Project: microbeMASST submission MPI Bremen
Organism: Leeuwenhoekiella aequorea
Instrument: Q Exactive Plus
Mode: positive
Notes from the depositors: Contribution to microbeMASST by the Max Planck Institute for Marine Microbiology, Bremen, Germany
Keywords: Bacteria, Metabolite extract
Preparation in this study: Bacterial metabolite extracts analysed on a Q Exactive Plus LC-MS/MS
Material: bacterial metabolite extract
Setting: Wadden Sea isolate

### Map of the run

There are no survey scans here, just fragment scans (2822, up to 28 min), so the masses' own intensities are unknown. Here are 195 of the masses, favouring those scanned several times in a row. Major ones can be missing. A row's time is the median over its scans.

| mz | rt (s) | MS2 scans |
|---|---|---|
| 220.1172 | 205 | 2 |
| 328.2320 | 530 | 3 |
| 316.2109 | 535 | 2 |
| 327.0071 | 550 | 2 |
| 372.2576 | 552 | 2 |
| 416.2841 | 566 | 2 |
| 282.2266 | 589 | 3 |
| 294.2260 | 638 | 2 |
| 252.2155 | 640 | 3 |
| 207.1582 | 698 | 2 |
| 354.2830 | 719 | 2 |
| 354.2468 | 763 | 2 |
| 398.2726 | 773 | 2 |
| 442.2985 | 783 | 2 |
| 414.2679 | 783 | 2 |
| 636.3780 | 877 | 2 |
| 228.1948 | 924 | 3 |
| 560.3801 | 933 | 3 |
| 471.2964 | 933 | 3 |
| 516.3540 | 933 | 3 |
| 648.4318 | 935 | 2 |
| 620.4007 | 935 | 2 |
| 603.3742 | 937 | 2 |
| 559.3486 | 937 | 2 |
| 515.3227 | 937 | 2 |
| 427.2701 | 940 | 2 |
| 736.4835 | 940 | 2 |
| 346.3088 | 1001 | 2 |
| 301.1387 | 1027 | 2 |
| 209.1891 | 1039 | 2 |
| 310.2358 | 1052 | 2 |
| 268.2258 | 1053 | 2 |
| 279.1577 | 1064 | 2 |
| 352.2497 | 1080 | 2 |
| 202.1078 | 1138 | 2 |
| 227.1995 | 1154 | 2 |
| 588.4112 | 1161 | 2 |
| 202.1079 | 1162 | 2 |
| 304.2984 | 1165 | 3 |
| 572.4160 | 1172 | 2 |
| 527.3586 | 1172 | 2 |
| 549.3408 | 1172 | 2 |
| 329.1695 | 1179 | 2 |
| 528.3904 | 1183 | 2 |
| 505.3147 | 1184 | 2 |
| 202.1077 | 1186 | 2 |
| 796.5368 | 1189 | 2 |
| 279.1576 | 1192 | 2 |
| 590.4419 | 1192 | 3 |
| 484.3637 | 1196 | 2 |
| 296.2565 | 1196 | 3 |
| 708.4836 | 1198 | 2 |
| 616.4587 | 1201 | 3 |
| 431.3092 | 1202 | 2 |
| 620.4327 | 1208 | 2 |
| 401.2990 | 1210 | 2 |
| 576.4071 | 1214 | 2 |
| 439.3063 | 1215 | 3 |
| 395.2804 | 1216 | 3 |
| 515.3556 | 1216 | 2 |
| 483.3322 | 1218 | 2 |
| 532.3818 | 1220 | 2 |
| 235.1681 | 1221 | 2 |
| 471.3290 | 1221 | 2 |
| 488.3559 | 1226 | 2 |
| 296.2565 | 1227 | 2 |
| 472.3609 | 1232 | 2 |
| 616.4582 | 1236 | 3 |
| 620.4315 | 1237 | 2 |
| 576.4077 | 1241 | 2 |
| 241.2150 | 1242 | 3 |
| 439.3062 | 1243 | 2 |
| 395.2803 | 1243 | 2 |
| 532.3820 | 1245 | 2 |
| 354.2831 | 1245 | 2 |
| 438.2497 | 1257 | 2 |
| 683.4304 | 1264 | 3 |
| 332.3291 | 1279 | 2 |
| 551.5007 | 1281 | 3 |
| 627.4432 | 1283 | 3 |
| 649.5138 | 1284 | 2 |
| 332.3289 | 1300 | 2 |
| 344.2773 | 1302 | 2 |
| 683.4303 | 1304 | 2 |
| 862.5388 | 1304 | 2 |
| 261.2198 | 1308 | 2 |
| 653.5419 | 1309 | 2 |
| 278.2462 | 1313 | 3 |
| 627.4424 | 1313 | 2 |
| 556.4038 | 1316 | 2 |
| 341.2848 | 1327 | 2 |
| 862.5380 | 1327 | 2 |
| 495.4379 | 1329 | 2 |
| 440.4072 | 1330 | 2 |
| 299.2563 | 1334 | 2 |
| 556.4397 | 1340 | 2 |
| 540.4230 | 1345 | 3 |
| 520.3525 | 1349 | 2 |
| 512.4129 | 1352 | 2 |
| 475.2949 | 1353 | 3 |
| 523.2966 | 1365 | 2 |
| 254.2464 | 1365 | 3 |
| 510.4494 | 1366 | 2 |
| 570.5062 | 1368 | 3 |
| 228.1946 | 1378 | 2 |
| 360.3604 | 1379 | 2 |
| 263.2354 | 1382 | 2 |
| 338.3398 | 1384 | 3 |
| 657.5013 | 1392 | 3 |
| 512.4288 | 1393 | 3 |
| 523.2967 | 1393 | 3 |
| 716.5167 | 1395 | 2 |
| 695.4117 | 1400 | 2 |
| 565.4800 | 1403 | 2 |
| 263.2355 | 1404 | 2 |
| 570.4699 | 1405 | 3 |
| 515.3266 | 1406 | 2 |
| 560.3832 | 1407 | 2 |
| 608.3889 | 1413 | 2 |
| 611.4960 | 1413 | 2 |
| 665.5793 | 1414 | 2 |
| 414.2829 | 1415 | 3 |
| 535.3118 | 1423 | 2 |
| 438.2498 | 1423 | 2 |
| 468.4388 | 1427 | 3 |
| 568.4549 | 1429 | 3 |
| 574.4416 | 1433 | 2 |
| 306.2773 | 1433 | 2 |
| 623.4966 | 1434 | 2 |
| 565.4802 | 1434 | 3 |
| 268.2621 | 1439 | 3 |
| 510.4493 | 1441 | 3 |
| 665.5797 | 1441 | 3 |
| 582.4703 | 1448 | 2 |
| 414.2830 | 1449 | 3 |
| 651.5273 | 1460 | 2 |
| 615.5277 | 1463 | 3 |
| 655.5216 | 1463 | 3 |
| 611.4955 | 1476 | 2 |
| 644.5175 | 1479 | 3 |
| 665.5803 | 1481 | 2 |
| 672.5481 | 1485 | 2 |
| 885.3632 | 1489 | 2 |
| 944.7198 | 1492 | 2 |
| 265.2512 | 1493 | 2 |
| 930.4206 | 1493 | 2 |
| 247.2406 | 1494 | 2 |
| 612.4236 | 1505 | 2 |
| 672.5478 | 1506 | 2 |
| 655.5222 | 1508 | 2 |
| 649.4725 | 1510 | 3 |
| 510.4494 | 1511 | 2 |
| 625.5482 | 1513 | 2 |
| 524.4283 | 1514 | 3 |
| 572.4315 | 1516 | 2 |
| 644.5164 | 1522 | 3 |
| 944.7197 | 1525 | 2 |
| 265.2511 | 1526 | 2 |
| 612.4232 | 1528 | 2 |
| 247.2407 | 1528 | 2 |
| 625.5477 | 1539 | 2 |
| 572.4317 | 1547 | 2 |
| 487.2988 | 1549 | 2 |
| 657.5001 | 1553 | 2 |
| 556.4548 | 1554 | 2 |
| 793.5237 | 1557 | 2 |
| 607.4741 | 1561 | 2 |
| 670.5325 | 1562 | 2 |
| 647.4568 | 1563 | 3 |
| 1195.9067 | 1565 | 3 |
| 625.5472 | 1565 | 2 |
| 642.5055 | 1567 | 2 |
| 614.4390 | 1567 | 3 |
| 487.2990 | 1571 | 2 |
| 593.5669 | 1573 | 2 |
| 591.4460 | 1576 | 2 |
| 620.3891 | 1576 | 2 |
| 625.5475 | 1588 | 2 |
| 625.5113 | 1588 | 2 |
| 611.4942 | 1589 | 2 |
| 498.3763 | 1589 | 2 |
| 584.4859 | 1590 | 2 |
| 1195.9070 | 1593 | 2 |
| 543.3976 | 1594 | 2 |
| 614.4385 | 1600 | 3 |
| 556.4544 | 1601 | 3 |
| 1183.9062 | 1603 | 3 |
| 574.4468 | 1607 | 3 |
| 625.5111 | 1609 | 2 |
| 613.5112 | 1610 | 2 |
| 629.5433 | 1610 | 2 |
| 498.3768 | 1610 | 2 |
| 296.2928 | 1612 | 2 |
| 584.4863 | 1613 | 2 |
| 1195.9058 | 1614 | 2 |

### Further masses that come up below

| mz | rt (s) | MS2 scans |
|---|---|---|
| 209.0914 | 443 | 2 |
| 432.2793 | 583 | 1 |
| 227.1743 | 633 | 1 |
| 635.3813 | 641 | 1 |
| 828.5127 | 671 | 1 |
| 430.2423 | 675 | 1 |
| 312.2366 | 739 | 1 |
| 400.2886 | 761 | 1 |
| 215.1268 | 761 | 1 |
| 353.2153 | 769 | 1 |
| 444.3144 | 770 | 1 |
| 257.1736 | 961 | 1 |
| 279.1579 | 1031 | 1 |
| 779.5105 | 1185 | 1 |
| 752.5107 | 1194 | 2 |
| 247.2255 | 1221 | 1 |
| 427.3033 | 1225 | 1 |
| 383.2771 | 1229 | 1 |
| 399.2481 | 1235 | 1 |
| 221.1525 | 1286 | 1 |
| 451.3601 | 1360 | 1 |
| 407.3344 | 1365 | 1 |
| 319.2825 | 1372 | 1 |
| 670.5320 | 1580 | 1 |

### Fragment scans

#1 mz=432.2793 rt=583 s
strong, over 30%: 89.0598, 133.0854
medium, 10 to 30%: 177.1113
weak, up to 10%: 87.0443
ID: Likely Nonaethylene glycol, OCCOCCOCCOCCOCCOCCOCCOCCOCCO (C18H38O10, [M+NH4]+). Estimated probability 0.87.
Peak formulas, by exact mass:
- 177.1113 C8H17O4+ (piece *CCOCCOCCOCCO)
- 133.0854 C6H13O3+ (piece *CCOCCOCCO)
- 89.0598 C4H9O2+ (piece *CCOCCO)
- 87.0443 C4H7O2+
Structure candidates for C18H38O10 [M+NH4]+, most likely first:
- Nonaethylene glycol, OCCOCCOCCOCCOCCOCCOCCOCCOCCO: 0.87
- something else: 0.13

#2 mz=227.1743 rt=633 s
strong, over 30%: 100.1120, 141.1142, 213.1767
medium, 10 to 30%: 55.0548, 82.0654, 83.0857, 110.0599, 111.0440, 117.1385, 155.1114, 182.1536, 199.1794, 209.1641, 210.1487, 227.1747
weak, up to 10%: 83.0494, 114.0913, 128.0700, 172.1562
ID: Tentatively 1,8-diazacyclotetradecane-2,7-dione, O=C1CCCCC(=O)NCCCCCCN1 (C12H22N2O2, [M+H]+). Estimated probability 0.56.
Peak formulas, by exact mass:
- 227.1747 C12H23N2O2+ (precursor)
- 210.1487 C12H20NO2+ (loss of NH3)
- 209.1641 C12H21N2O+ (loss of H2O)
- 199.1794 C11H23N2O+ (loss of CO)
- 182.1536 C11H20NO+ (loss of CH3NO)
- 128.0700 C6H10NO2+ (loss of C6H13N)
- 117.1385 C6H17N2+ (loss of C6H6O2)
- 114.0913 C6H12NO+ (loss of C6H11NO)
- 111.0440 C6H7O2+ (loss of C6H16N2)
- 110.0599 C6H8NO+ (loss of C6H15NO)
- 100.1120 C6H14N+ (loss of C6H9NO2)
- 83.0857 C6H11+ (loss of C6H12N2O2)
- 83.0494 C5H7O+ (loss of C7H16N2O)
- 82.0654 C5H8N+ (loss of C7H15NO2)
- 55.0548 C4H7+ (loss of C8H16N2O2)
Structure candidates for C12H22N2O2 [M+H]+, most likely first:
- 1,8-diazacyclotetradecane-2,7-dione, O=C1CCCCC(=O)NCCCCCCN1: 0.56
- something else: 0.44

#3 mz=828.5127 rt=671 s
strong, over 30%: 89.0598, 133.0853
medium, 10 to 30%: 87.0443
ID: Tentatively OCCOCCOCCOCCOCCOCCOCCOCCOCCOCCOCCOCCOCCOCCOCCOCCOCCOCCO (C36H74O19, [M+NH4]+). Estimated probability 0.69.
Peak formulas, by exact mass:
- 133.0853 C6H13O3+
- 89.0598 C4H9O2+
- 87.0443 C4H7O2+
Structure candidates for C36H74O19 [M+NH4]+, most likely first:
- OCCOCCOCCOCCOCCOCCOCCOCCOCCOCCOCCOCCOCCOCCOCCOCCOCCOCCO: 0.69
- something else: 0.31

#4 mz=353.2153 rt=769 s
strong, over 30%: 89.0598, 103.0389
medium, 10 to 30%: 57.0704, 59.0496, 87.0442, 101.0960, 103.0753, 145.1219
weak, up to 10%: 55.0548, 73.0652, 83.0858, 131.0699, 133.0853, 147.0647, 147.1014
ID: Tentatively CCCCOCCOCCOCCOCCOCCOCC(=O)O (C16H32O8, [M+H]+). Estimated probability 0.53.
Peak formulas, by exact mass:
- 147.1014 C7H15O3+
- 147.0647 C6H11O4+
- 145.1219 C8H17O2+
- 133.0853 C6H13O3+
- 131.0699 C6H11O3+
- 103.0753 C5H11O2+
- 103.0389 C4H7O3+
- 101.0960 C6H13O+
- 89.0598 C4H9O2+
- 87.0442 C4H7O2+
- 83.0858 C6H11+
- 73.0652 C4H9O+
- 59.0496 C3H7O+
- 57.0704 C4H9+
- 55.0548 C4H7+
Structure candidates for C16H32O8 [M+H]+, most likely first:
- CCCCOCCOCCOCCOCCOCCOCC(=O)O: 0.53
- something else: 0.47

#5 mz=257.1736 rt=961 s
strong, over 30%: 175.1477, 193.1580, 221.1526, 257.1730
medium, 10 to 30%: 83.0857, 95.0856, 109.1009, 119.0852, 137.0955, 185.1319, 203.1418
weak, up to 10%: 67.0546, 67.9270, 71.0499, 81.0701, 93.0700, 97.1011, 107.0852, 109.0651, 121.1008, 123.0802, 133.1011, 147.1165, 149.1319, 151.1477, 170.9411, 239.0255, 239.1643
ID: Tentatively the lipid FA 14:2;O2 (C14H24O4, [M+H]+). Estimated probability 0.64.
Peak formulas, by exact mass:
- 257.1730 C14H25O4+ (precursor)
- 239.1643 C14H23O3+ (loss of H2O)
- 221.1526 C14H21O2+ (loss of 2 H2O)
- 203.1418 C14H19O+ (loss of 3 H2O)
- 193.1580 C13H21O+ (loss of CH2O2 + H2O)
- 185.1319 C14H17+
- 175.1477 C13H19+
- 151.1477 C11H19+ (loss of C3H6O4)
- 149.1319 C11H17+ (loss of C3H8O4)
- 147.1165 C11H15+
- 137.0955 C9H13O+ (loss of C5H12O3)
- 133.1011 C10H13+
- 123.0802 C8H11O+ (loss of C6H14O3)
- 121.1008 C9H13+ (loss of C5H12O4)
- 119.0852 C9H11+
- 109.1009 C8H13+ (loss of C6H12O4)
- 109.0651 C7H9O+ (loss of C7H16O3)
- 107.0852 C8H11+ (loss of C6H14O4)
- 97.1011 C7H13+ (loss of C7H12O4)
- 95.0856 C7H11+ (loss of C7H14O4)
- 93.0700 C7H9+ (loss of C7H16O4)
- 83.0857 C6H11+ (loss of C8H14O4)
- 81.0701 C6H9+ (loss of C8H16O4)
- 71.0499 C4H7O+ (loss of C10H18O3)
- 67.0546 C5H7+ (loss of C9H18O4)

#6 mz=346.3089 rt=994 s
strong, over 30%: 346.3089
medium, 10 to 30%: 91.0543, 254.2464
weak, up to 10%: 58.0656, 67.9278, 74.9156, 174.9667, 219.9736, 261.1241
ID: [M]+ of C23H40NO; a weak lead is CC(=O)CCCCCCCCCCCC[N+](C)(C)Cc1ccccc1 or something close to it. Estimated probability 0.61. Likely class: Benzene and substituted derivatives.
Peak formulas, by exact mass:
- 346.3089 C23H40NO+ (precursor)
- 254.2464 C16H32NO+ (loss of C7H8)
- 91.0543 C7H7+
- 58.0656 C3H8N+

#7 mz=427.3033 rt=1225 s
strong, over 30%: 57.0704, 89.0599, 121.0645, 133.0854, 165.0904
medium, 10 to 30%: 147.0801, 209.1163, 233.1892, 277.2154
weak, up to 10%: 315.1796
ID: Tentatively CC(C)(C)CC(C)(C)c1ccc(OCCOCCOCCOCCOCCO)cc1 (C24H42O6, [M+H]+). Estimated probability 0.69.
Peak formulas, by exact mass:
- 315.1796 C16H27O6+ (loss of C8H16)
- 277.2154 C18H29O2+ (loss of C6H14O4)
- 233.1892 C16H25O+ (loss of C8H18O5)
- 209.1163 C12H17O3+
- 165.0904 C10H13O2+
- 147.0801 C10H11O+
- 121.0645 C8H9O+
- 57.0704 C4H9+
Structure candidates for C24H42O6 [M+H]+, most likely first:
- CC(C)(C)CC(C)(C)c1ccc(OCCOCCOCCOCCOCCO)cc1: 0.69
- something else: 0.31

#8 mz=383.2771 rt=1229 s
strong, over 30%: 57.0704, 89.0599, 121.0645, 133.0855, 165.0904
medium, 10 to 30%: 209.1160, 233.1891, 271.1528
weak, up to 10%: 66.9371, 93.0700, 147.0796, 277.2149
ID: Likely Triton X-45(n=4), CC(C)(C)CC(C)(C)c1ccc(OCCOCCOCCOCCO)cc1 (C22H38O5, [M+H]+). Estimated probability 0.77.
Peak formulas, by exact mass:
- 277.2149 C18H29O2+ (piece *CCOCCOc1ccc(C(C)(C)CC(C)(C)C)cc1)
- 271.1528 C14H23O5+ (piece *c1ccc(OCCOCCOCCOCCO)cc1)
- 233.1891 C16H25O+ (piece *CCOc1ccc(C(C)(C)CC(C)(C)C)cc1)
- 209.1160 C12H17O3+ (loss of C10H22O2)
- 165.0904 C10H13O2+
- 147.0796 C10H11O+
- 121.0645 C8H9O+
- 93.0700 C7H9+
- 57.0704 C4H9+ (piece *C(C)(C)C)
Structure candidates for C22H38O5 [M+H]+, most likely first:
- Triton X-45(n=4), CC(C)(C)CC(C)(C)c1ccc(OCCOCCOCCOCCO)cc1: 0.77
- something else: 0.23

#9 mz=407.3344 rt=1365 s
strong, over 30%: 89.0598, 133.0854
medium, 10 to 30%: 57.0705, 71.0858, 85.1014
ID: Putatively Laureth-5 (C22H46O6, [M+H]+): O(CCOCCCCCCCCCCCC)CCOCCOCCOCCO The spectrum does not place double bonds or branches.
Peak formulas, by exact mass:
- 85.1014 C6H13+
- 71.0858 C5H11+
- 57.0705 C4H9+

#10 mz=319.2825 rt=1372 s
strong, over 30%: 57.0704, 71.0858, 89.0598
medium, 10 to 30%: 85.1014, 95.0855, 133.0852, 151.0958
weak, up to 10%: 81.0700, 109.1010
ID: Neutral formula C18H38O4 ([M+H]+); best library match Triethylene Glycol Monododecyl Ether, SMILES CCCCCCCCCCCCOCCOCCOCCO. Chain isomers are possible.
Peak formulas, by exact mass:
- 151.0958 C6H15O4+ (loss of C12H24)
- 85.1014 C6H13+
- 71.0858 C5H11+
- 57.0704 C4H9+

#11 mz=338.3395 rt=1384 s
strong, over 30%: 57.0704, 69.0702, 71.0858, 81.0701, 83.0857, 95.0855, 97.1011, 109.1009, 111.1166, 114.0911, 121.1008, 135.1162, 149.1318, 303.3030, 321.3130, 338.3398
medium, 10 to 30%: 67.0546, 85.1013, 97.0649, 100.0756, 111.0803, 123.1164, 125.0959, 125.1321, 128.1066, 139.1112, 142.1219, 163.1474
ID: C22H43NO, seen as [M+H]+: FA 22:1 amide. The chain is known only by its carbons and double bonds.
Peak formulas, by exact mass:
- 338.3398 C22H44NO+ (precursor)
- 303.3030 C22H39+ (loss of H2O + NH3)
- 163.1474 C12H19+
- 149.1318 C11H17+
- 142.1219 C8H16NO+ (loss of C14H28)
- 139.1112 C9H15O+ (loss of C13H29N)
- 135.1162 C10H15+
- 128.1066 C7H14NO+
- 125.1321 C9H17+
- 125.0959 C8H13O+
- 123.1164 C9H15+
- 121.1008 C9H13+
- 114.0911 C6H12NO+
- 111.1166 C8H15+
- 111.0803 C7H11O+
- 109.1009 C8H13+
- 100.0756 C5H10NO+
- 97.1011 C7H13+
- 97.0649 C6H9O+
- 95.0855 C7H11+
- 85.1013 C6H13+
- 83.0857 C6H11+
- 81.0701 C6H9+
- 71.0858 C5H11+
- 69.0702 C5H9+
- 67.0546 C5H7+
- 57.0704 C4H9+

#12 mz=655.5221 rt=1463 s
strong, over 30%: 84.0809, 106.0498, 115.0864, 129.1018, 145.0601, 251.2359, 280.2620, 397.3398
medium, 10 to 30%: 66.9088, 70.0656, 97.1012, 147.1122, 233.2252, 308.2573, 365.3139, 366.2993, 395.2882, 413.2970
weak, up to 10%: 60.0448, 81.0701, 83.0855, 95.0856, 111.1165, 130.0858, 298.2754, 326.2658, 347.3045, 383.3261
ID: [M+H]+ of C37H70N2O7; a weak lead is CC(C)CCCCCCCCCCCC(=O)OC(CCCCCCCCCCCC(C)C)CC(=O)NCC(=O)NC(CO)C(=O)O or something close to it. Estimated probability 0.52. Likely class: Carboxylic acids and derivatives.
Peak formulas, by exact mass:
- 395.2882 C22H39N2O4+
- 383.3261 C22H43N2O3+
- 366.2993 C22H40NO3+
- 347.3045 C22H39N2O+
- 308.2573 C19H34NO2+
- 280.2620 C18H34NO+
- 251.2359 C17H31O+
- 233.2252 C17H29+
- 147.1122 C6H15N2O2+
- 145.0601 C5H9N2O3+
- 130.0858 C6H12NO2+
- 129.1018 C6H13N2O+
- 115.0864 C5H11N2O+
- 111.1165 C8H15+
- 106.0498 C3H8NO3+
- 97.1012 C7H13+
- 95.0856 C7H11+
- 84.0809 C5H10N+
- 83.0855 C6H11+
- 81.0701 C6H9+
- 70.0656 C4H8N+
- 60.0448 C2H6NO+
Structure candidates for C37H70N2O7 [M+H]+, most likely first:
- CC(C)CCCCCCCCCCCC(=O)OC(CCCCCCCCCCCC(C)C)CC(=O)NCC(=O)NC(CO)C(=O)O: 0.07
- NAGlySer 15:0/17:0, CCCCCCCCCCCCCCC(=O)OC(CCCCCCCC)CCCCCCCC(=O)NCC(=O)NC(CO)C(=O)O: 0.04
- something else: 0.89

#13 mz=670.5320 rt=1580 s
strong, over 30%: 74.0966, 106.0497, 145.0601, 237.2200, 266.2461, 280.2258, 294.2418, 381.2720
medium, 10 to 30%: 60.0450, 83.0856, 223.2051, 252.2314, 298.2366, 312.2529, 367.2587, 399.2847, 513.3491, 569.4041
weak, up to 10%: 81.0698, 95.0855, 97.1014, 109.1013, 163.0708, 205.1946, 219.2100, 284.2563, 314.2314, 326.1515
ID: [M+NH4]+ of C37H68N2O7; a weak lead is CCCCCCCCC=CCCCCCCCCCC(=O)OC(CCCCC)CCCCCC(=O)NCC(=O)NC(CO)C(=O)O or something close to it. Estimated probability 0.52.
Peak formulas, by exact mass:
- 399.2847 C21H39N2O5+
- 367.2587 C20H35N2O4+
- 314.2314 C17H32NO4+
- 312.2529 C18H34NO3+
- 298.2366 C17H32NO3+
- 294.2418 C18H32NO2+
- 280.2258 C17H30NO2+
- 252.2314 C16H30NO+
- 237.2200 C16H29O+
- 223.2051 C15H27O+
- 219.2100 C16H27+
- 205.1946 C15H25+
- 163.0708 C5H11N2O4+
- 145.0601 C5H9N2O3+
- 109.1013 C8H13+
- 106.0497 C3H8NO3+
- 97.1014 C7H13+
- 95.0855 C7H11+
- 83.0856 C6H11+
- 81.0698 C6H9+
- 74.0966 C4H12N+
- 60.0450 C2H6NO+

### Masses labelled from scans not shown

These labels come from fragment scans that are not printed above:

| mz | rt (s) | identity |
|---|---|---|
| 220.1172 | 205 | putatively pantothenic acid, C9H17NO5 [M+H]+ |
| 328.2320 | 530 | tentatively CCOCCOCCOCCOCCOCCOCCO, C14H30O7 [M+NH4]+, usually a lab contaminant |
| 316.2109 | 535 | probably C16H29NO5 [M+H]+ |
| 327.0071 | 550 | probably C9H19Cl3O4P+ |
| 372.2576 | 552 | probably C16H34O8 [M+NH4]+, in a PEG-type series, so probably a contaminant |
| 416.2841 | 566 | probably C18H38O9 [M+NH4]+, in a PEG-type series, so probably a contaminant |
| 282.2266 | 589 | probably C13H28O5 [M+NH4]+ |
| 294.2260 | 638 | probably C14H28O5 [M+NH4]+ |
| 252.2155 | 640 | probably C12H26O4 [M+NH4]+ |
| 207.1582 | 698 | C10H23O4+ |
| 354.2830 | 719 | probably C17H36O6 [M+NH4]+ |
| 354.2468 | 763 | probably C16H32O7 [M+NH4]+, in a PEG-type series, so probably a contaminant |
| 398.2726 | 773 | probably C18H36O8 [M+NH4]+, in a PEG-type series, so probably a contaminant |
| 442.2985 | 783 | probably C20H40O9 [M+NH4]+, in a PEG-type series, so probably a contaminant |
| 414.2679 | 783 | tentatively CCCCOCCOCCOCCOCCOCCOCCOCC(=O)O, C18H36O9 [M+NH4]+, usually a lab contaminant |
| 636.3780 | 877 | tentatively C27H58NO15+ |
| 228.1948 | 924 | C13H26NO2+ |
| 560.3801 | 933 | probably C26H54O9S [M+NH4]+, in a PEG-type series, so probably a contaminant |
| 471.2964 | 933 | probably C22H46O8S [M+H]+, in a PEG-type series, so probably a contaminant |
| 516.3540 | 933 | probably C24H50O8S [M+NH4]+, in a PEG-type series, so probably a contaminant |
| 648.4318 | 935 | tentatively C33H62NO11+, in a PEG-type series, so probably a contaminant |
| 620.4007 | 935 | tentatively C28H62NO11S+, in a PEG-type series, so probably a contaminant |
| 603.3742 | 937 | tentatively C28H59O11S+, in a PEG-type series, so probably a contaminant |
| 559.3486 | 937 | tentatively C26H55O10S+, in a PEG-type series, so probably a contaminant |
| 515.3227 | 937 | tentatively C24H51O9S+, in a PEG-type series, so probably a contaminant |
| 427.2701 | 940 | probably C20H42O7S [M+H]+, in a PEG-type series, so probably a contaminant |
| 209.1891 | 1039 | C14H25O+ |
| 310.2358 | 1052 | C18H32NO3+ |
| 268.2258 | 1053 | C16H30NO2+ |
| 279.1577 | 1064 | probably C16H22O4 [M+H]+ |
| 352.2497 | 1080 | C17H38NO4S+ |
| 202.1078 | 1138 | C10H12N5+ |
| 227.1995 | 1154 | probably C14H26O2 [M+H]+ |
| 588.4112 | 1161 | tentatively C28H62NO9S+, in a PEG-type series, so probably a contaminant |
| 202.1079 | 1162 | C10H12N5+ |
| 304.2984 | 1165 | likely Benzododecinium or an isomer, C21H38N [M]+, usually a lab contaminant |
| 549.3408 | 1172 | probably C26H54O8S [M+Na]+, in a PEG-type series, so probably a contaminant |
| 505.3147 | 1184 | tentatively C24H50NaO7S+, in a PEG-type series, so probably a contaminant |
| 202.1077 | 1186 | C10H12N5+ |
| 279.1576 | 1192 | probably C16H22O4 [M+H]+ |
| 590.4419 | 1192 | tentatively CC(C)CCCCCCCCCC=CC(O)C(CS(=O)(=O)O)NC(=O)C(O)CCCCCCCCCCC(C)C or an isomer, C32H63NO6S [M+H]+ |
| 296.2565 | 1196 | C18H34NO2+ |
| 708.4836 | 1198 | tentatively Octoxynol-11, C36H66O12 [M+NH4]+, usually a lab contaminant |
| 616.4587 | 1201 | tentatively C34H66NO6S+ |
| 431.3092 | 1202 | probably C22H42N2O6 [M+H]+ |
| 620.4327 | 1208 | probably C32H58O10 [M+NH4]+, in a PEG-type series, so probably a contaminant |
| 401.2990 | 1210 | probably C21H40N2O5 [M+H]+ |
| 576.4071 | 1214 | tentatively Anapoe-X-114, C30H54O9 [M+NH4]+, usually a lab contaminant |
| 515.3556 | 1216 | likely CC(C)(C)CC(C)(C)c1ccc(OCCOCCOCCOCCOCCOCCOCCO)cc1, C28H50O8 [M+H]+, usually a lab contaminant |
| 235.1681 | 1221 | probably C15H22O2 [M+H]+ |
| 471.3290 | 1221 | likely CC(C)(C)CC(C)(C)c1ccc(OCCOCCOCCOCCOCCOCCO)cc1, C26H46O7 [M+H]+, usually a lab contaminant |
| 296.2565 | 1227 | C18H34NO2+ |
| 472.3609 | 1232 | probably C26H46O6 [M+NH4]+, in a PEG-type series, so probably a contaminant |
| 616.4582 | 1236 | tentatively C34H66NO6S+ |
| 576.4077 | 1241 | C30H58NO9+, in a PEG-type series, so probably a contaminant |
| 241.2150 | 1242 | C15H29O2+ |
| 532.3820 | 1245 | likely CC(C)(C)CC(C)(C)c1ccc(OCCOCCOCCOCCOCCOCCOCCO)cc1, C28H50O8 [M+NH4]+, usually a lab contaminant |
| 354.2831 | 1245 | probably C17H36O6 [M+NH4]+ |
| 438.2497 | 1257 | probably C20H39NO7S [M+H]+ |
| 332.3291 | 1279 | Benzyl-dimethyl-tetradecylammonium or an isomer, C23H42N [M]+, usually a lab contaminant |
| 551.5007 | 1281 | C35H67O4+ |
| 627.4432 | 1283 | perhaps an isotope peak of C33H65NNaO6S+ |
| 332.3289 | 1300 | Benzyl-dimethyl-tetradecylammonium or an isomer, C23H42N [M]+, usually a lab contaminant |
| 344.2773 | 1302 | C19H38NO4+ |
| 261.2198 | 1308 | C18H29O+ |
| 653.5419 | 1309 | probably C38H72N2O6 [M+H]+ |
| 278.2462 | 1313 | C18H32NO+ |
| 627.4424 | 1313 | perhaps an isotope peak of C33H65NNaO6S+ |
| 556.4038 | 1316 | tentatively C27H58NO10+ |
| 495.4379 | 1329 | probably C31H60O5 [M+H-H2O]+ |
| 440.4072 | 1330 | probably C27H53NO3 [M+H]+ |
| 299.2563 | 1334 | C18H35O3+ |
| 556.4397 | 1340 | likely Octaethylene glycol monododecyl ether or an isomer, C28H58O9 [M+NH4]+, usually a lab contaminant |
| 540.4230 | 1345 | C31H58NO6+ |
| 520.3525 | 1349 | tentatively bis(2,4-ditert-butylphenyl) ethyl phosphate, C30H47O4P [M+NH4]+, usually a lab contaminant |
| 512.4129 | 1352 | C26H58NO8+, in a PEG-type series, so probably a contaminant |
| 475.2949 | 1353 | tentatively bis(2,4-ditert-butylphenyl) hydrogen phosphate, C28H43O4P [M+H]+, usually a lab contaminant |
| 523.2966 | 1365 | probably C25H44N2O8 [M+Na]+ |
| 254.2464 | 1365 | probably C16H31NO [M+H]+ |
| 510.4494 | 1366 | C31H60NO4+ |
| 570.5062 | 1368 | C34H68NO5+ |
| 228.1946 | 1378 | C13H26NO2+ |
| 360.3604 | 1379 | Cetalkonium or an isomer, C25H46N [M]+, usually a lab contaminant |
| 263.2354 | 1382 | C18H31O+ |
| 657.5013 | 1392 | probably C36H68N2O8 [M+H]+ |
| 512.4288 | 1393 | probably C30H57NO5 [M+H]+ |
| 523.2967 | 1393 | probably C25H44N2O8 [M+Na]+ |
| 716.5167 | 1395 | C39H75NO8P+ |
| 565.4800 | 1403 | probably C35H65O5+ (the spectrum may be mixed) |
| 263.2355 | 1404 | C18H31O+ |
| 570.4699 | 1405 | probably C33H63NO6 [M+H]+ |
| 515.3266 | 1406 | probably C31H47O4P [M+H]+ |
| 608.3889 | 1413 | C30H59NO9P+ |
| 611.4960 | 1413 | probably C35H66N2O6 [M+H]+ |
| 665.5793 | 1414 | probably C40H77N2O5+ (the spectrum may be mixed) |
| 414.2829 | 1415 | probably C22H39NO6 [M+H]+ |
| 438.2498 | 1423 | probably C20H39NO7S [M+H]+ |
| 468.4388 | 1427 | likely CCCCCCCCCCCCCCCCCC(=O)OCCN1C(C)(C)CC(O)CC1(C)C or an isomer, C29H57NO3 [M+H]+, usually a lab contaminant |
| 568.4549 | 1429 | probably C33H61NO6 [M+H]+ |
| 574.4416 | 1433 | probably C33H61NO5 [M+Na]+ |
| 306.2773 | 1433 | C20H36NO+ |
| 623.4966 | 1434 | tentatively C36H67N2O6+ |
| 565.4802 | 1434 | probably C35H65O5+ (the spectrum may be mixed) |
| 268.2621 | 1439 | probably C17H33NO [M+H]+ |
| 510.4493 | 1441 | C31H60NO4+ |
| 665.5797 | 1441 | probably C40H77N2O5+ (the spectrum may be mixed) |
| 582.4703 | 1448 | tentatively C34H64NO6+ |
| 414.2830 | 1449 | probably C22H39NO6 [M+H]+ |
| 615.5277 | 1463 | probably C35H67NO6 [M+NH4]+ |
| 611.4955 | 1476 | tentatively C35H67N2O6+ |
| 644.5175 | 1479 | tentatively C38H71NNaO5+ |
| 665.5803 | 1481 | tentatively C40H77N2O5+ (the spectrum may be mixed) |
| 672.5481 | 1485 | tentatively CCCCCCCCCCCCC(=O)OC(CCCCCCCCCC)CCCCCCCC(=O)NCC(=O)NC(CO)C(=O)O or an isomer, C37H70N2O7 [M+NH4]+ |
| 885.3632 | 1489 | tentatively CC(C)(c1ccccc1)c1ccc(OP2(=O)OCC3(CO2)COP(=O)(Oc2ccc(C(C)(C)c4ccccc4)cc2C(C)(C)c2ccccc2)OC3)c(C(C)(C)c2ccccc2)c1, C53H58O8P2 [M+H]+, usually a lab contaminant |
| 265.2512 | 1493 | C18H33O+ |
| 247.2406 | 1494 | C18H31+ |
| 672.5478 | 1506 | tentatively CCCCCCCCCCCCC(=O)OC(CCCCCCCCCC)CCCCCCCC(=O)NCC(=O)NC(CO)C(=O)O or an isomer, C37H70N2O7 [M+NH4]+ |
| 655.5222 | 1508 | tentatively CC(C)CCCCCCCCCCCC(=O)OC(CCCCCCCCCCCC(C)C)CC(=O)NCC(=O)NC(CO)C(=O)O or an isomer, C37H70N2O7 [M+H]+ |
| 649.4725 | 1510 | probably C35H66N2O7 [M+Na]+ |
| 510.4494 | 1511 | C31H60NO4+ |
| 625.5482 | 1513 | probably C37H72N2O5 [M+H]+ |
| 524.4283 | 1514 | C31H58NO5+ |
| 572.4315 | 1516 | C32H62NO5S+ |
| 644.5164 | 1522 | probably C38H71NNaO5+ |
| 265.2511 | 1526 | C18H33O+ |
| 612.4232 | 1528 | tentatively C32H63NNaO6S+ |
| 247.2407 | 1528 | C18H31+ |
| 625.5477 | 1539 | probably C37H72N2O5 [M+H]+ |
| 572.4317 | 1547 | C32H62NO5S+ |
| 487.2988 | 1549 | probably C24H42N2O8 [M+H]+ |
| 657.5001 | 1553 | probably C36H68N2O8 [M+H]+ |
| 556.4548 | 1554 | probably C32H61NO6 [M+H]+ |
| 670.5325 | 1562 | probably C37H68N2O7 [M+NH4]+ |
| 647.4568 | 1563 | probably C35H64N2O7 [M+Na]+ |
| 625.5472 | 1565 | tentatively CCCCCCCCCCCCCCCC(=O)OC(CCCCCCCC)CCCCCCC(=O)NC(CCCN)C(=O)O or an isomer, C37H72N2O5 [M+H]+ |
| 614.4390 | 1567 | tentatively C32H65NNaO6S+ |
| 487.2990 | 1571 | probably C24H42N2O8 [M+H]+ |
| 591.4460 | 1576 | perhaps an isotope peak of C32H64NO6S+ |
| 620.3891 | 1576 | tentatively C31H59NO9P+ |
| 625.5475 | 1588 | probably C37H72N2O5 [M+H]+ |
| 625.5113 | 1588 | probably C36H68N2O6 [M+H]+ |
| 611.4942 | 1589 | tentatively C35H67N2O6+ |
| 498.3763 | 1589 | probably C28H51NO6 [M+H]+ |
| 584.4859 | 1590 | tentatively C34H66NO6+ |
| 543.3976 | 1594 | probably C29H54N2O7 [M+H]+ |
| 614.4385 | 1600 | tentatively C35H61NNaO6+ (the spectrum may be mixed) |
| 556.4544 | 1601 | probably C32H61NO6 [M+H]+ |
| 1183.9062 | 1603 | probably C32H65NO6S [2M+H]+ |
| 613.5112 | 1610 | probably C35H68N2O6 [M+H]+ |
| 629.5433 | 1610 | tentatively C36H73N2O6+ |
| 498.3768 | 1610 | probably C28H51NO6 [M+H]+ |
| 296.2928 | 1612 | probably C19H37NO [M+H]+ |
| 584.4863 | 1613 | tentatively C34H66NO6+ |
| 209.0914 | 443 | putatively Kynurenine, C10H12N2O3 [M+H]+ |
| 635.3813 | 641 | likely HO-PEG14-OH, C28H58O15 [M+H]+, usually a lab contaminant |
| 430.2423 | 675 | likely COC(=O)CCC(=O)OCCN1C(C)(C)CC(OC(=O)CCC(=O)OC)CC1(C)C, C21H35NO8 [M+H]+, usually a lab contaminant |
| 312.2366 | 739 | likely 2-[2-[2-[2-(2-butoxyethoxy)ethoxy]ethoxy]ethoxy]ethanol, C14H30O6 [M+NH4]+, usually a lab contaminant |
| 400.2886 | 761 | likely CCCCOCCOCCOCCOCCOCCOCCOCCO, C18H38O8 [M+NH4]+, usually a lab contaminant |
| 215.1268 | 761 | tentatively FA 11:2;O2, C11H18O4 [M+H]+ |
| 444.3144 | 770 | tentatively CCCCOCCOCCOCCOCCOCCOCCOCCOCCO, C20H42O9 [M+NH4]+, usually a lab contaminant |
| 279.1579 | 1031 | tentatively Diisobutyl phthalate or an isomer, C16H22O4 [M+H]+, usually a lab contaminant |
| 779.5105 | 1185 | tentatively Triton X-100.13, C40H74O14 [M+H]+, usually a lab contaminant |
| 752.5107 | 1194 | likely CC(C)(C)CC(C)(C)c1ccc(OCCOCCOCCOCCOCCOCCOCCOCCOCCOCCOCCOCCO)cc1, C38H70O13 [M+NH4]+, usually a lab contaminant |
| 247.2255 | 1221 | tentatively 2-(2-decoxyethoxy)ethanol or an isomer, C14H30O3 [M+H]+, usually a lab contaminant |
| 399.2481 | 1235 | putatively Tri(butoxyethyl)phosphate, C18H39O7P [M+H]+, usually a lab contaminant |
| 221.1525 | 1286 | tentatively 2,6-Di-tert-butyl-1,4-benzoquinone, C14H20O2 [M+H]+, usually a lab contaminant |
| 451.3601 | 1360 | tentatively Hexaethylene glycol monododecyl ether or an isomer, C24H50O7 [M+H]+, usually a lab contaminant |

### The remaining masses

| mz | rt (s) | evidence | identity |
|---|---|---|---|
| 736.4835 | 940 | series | likely a PEG-type polymer or detergent, one of a series 44.026 Da apart in neutral mass |
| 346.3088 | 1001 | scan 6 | tentatively CC(=O)CCCCCCCCCCCC[N+](C)(C)Cc1ccccc1 or an isomer, C23H40NO [M]+, usually a lab contaminant |
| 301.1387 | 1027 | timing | probably [M+Na]+ of the molecule that gives 279.1579 (tentatively Diisobutyl phthalate or an isomer), usually a lab contaminant |
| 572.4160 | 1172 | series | likely a PEG-type polymer or detergent, one of a series 44.026 Da apart in neutral mass |
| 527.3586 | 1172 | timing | probably [M+H]+ of the molecule that gives 549.3408 (C26H54O8S), in a PEG-type series, so probably a contaminant |
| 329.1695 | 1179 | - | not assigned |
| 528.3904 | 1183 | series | likely a PEG-type polymer or detergent, one of a series 44.026 Da apart in neutral mass |
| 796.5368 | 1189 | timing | probably [M+NH4]+ of the molecule that gives 779.5105 (tentatively Triton X-100.13), usually a lab contaminant |
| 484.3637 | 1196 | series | likely a PEG-type polymer or detergent, one of a series 44.026 Da apart in neutral mass |
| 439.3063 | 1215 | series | likely a PEG-type polymer or detergent, one of a series 44.026 Da apart in neutral mass |
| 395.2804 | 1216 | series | likely a PEG-type polymer or detergent, one of a series 44.026 Da apart in neutral mass |
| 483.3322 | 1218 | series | likely a PEG-type polymer or detergent, one of a series 44.026 Da apart in neutral mass |
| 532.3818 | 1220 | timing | probably [M+NH4]+ of the molecule that gives 515.3556 (C28H50O8), usually a lab contaminant |
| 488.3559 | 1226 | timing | probably [M+NH4]+ of the molecule that gives 471.3290 (C26H46O7), usually a lab contaminant |
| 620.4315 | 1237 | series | likely a PEG-type polymer or detergent, one of a series 44.026 Da apart in neutral mass |
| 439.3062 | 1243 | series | likely a PEG-type polymer or detergent, one of a series 44.026 Da apart in neutral mass |
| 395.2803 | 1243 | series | likely a PEG-type polymer or detergent, one of a series 44.026 Da apart in neutral mass |
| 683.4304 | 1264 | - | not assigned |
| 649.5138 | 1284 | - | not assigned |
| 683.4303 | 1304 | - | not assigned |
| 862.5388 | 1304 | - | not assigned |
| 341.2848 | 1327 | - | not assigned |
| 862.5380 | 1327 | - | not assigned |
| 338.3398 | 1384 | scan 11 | putatively FA 22:1 amide, C22H43NO [M+H]+, usually a lab contaminant |
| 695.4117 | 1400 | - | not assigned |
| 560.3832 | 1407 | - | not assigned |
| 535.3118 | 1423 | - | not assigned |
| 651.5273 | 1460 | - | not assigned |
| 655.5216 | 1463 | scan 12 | tentatively CC(C)CCCCCCCCCCCC(=O)OC(CCCCCCCCCCCC(C)C)CC(=O)NCC(=O)NC(CO)C(=O)O or an isomer, C37H70N2O7 [M+H]+ |
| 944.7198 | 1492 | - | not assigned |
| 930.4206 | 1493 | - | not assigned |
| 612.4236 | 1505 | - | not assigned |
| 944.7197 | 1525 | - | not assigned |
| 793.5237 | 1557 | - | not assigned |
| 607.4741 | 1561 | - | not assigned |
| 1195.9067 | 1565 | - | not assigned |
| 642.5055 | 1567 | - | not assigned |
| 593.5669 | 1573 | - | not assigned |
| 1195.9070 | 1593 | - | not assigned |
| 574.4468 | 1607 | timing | probably [M+H-H2O]+ of the molecule that gives 1183.9062 (C32H65NO6S) |
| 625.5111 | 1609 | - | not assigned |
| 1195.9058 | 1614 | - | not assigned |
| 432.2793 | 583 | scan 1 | likely Nonaethylene glycol, C18H38O10 [M+NH4]+, usually a lab contaminant |
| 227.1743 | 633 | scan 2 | tentatively 1,8-diazacyclotetradecane-2,7-dione, C12H22N2O2 [M+H]+, usually a lab contaminant |
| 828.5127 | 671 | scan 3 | tentatively OCCOCCOCCOCCOCCOCCOCCOCCOCCOCCOCCOCCOCCOCCOCCOCCOCCOCCO, C36H74O19 [M+NH4]+, usually a lab contaminant |
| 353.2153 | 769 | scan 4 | tentatively CCCCOCCOCCOCCOCCOCCOCC(=O)O, C16H32O8 [M+H]+, usually a lab contaminant |
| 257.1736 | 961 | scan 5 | tentatively FA 14:2;O2, C14H24O4 [M+H]+ |
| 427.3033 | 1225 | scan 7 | tentatively CC(C)(C)CC(C)(C)c1ccc(OCCOCCOCCOCCOCCO)cc1, C24H42O6 [M+H]+, usually a lab contaminant |
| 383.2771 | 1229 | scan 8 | likely Triton X-45(n=4), C22H38O5 [M+H]+, usually a lab contaminant |
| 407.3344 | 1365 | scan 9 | putatively Laureth-5 or an isomer, C22H46O6 [M+H]+, usually a lab contaminant |
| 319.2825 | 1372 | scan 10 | putatively Triethylene Glycol Monododecyl Ether or an isomer, C18H38O4 [M+H]+, usually a lab contaminant |
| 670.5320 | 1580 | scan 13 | tentatively CCCCCCCCC=CCCCCCCCCCC(=O)OC(CCCCC)CCCCCC(=O)NCC(=O)NC(CO)C(=O)O or an isomer, C37H68N2O7 [M+NH4]+ |

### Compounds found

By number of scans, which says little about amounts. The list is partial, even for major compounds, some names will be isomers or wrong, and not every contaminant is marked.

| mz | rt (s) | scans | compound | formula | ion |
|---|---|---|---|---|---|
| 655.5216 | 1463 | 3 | tentatively CC(C)CCCCCCCCCCCC(=O)OC(CCCCCCCCCCCC(C)C)CC(=O)NCC(=O)NC(CO)C(=O)O or an isomer | C37H70N2O7 | [M+H]+ |
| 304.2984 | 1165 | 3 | likely Benzododecinium or an isomer, usually a lab contaminant | C21H38N | [M]+ |
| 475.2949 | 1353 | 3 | tentatively bis(2,4-ditert-butylphenyl) hydrogen phosphate, usually a lab contaminant | C28H43O4P | [M+H]+ |
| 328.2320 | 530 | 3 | tentatively CCOCCOCCOCCOCCOCCOCCO, usually a lab contaminant | C14H30O7 | [M+NH4]+ |
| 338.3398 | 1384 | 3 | putatively FA 22:1 amide, usually a lab contaminant | C22H43NO | [M+H]+ |
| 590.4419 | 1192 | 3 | tentatively CC(C)CCCCCCCCCC=CC(O)C(CS(=O)(=O)O)NC(=O)C(O)CCCCCCCCCCC(C)C or an isomer | C32H63NO6S | [M+H]+ |
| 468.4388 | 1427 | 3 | likely CCCCCCCCCCCCCCCCCC(=O)OCCN1C(C)(C)CC(O)CC1(C)C or an isomer, usually a lab contaminant | C29H57NO3 | [M+H]+ |
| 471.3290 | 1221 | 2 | likely CC(C)(C)CC(C)(C)c1ccc(OCCOCCOCCOCCOCCOCCO)cc1, usually a lab contaminant | C26H46O7 | [M+H]+ |
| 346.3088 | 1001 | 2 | tentatively CC(=O)CCCCCCCCCCCC[N+](C)(C)Cc1ccccc1 or an isomer, usually a lab contaminant | C23H40NO | [M]+ |
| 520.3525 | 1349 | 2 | tentatively bis(2,4-ditert-butylphenyl) ethyl phosphate, usually a lab contaminant | C30H47O4P | [M+NH4]+ |
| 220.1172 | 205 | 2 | putatively pantothenic acid | C9H17NO5 | [M+H]+ |
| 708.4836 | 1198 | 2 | tentatively Octoxynol-11, usually a lab contaminant | C36H66O12 | [M+NH4]+ |
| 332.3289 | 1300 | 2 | Benzyl-dimethyl-tetradecylammonium or an isomer, usually a lab contaminant | C23H42N | [M]+ |
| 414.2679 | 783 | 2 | tentatively CCCCOCCOCCOCCOCCOCCOCCOCC(=O)O, usually a lab contaminant | C18H36O9 | [M+NH4]+ |
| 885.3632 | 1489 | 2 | tentatively CC(C)(c1ccccc1)c1ccc(OP2(=O)OCC3(CO2)COP(=O)(Oc2ccc(C(C)(C)c4ccccc4)cc2C(C)(C)c2ccccc2)OC3)c(C(C)(C)c2ccccc2)c1, usually a lab contaminant | C53H58O8P2 | [M+H]+ |
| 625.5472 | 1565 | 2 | tentatively CCCCCCCCCCCCCCCC(=O)OC(CCCCCCCC)CCCCCCC(=O)NC(CCCN)C(=O)O or an isomer | C37H72N2O5 | [M+H]+ |
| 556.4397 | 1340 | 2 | likely Octaethylene glycol monododecyl ether or an isomer, usually a lab contaminant | C28H58O9 | [M+NH4]+ |
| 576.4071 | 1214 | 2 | tentatively Anapoe-X-114, usually a lab contaminant | C30H54O9 | [M+NH4]+ |
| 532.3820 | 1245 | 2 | likely CC(C)(C)CC(C)(C)c1ccc(OCCOCCOCCOCCOCCOCCOCCO)cc1, usually a lab contaminant | C28H50O8 | [M+NH4]+ |
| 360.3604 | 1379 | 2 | Cetalkonium or an isomer, usually a lab contaminant | C25H46N | [M]+ |
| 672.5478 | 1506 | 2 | tentatively CCCCCCCCCCCCC(=O)OC(CCCCCCCCCC)CCCCCCCC(=O)NCC(=O)NC(CO)C(=O)O or an isomer | C37H70N2O7 | [M+NH4]+ |
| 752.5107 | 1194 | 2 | likely CC(C)(C)CC(C)(C)c1ccc(OCCOCCOCCOCCOCCOCCOCCOCCOCCOCCOCCOCCO)cc1, usually a lab contaminant | C38H70O13 | [M+NH4]+ |
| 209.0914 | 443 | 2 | putatively Kynurenine | C10H12N2O3 | [M+H]+ |
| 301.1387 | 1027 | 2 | tentatively Diisobutyl phthalate or an isomer, usually a lab contaminant | C16H22O4 | probably [M+Na]+ |
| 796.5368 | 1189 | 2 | tentatively Triton X-100.13, usually a lab contaminant | C40H74O14 | probably [M+NH4]+ |
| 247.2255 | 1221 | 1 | tentatively 2-(2-decoxyethoxy)ethanol or an isomer, usually a lab contaminant | C14H30O3 | [M+H]+ |
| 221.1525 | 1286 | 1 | tentatively 2,6-Di-tert-butyl-1,4-benzoquinone, usually a lab contaminant | C14H20O2 | [M+H]+ |
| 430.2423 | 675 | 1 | likely COC(=O)CCC(=O)OCCN1C(C)(C)CC(OC(=O)CCC(=O)OC)CC1(C)C, usually a lab contaminant | C21H35NO8 | [M+H]+ |
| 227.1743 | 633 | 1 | tentatively 1,8-diazacyclotetradecane-2,7-dione, usually a lab contaminant | C12H22N2O2 | [M+H]+ |
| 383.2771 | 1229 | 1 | likely Triton X-45(n=4), usually a lab contaminant | C22H38O5 | [M+H]+ |
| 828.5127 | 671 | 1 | tentatively OCCOCCOCCOCCOCCOCCOCCOCCOCCOCCOCCOCCOCCOCCOCCOCCOCCOCCO, usually a lab contaminant | C36H74O19 | [M+NH4]+ |
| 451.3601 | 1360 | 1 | tentatively Hexaethylene glycol monododecyl ether or an isomer, usually a lab contaminant | C24H50O7 | [M+H]+ |
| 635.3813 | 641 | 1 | likely HO-PEG14-OH, usually a lab contaminant | C28H58O15 | [M+H]+ |
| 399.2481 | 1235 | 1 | putatively Tri(butoxyethyl)phosphate, usually a lab contaminant | C18H39O7P | [M+H]+ |
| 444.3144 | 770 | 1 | tentatively CCCCOCCOCCOCCOCCOCCOCCOCCOCCO, usually a lab contaminant | C20H42O9 | [M+NH4]+ |
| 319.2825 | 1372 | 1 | putatively Triethylene Glycol Monododecyl Ether or an isomer, usually a lab contaminant | C18H38O4 | [M+H]+ |
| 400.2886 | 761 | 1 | likely CCCCOCCOCCOCCOCCOCCOCCOCCO, usually a lab contaminant | C18H38O8 | [M+NH4]+ |
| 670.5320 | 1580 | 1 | tentatively CCCCCCCCC=CCCCCCCCCCC(=O)OC(CCCCC)CCCCCC(=O)NCC(=O)NC(CO)C(=O)O or an isomer | C37H68N2O7 | [M+NH4]+ |
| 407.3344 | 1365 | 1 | putatively Laureth-5 or an isomer, usually a lab contaminant | C22H46O6 | [M+H]+ |
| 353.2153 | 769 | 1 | tentatively CCCCOCCOCCOCCOCCOCCOCC(=O)O, usually a lab contaminant | C16H32O8 | [M+H]+ |
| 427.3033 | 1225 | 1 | tentatively CC(C)(C)CC(C)(C)c1ccc(OCCOCCOCCOCCOCCO)cc1, usually a lab contaminant | C24H42O6 | [M+H]+ |
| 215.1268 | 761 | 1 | tentatively FA 11:2;O2 | C11H18O4 | [M+H]+ |
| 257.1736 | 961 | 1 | tentatively FA 14:2;O2 | C14H24O4 | [M+H]+ |
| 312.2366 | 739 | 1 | likely 2-[2-[2-[2-(2-butoxyethoxy)ethoxy]ethoxy]ethoxy]ethanol, usually a lab contaminant | C14H30O6 | [M+NH4]+ |
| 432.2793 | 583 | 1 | likely Nonaethylene glycol, usually a lab contaminant | C18H38O10 | [M+NH4]+ |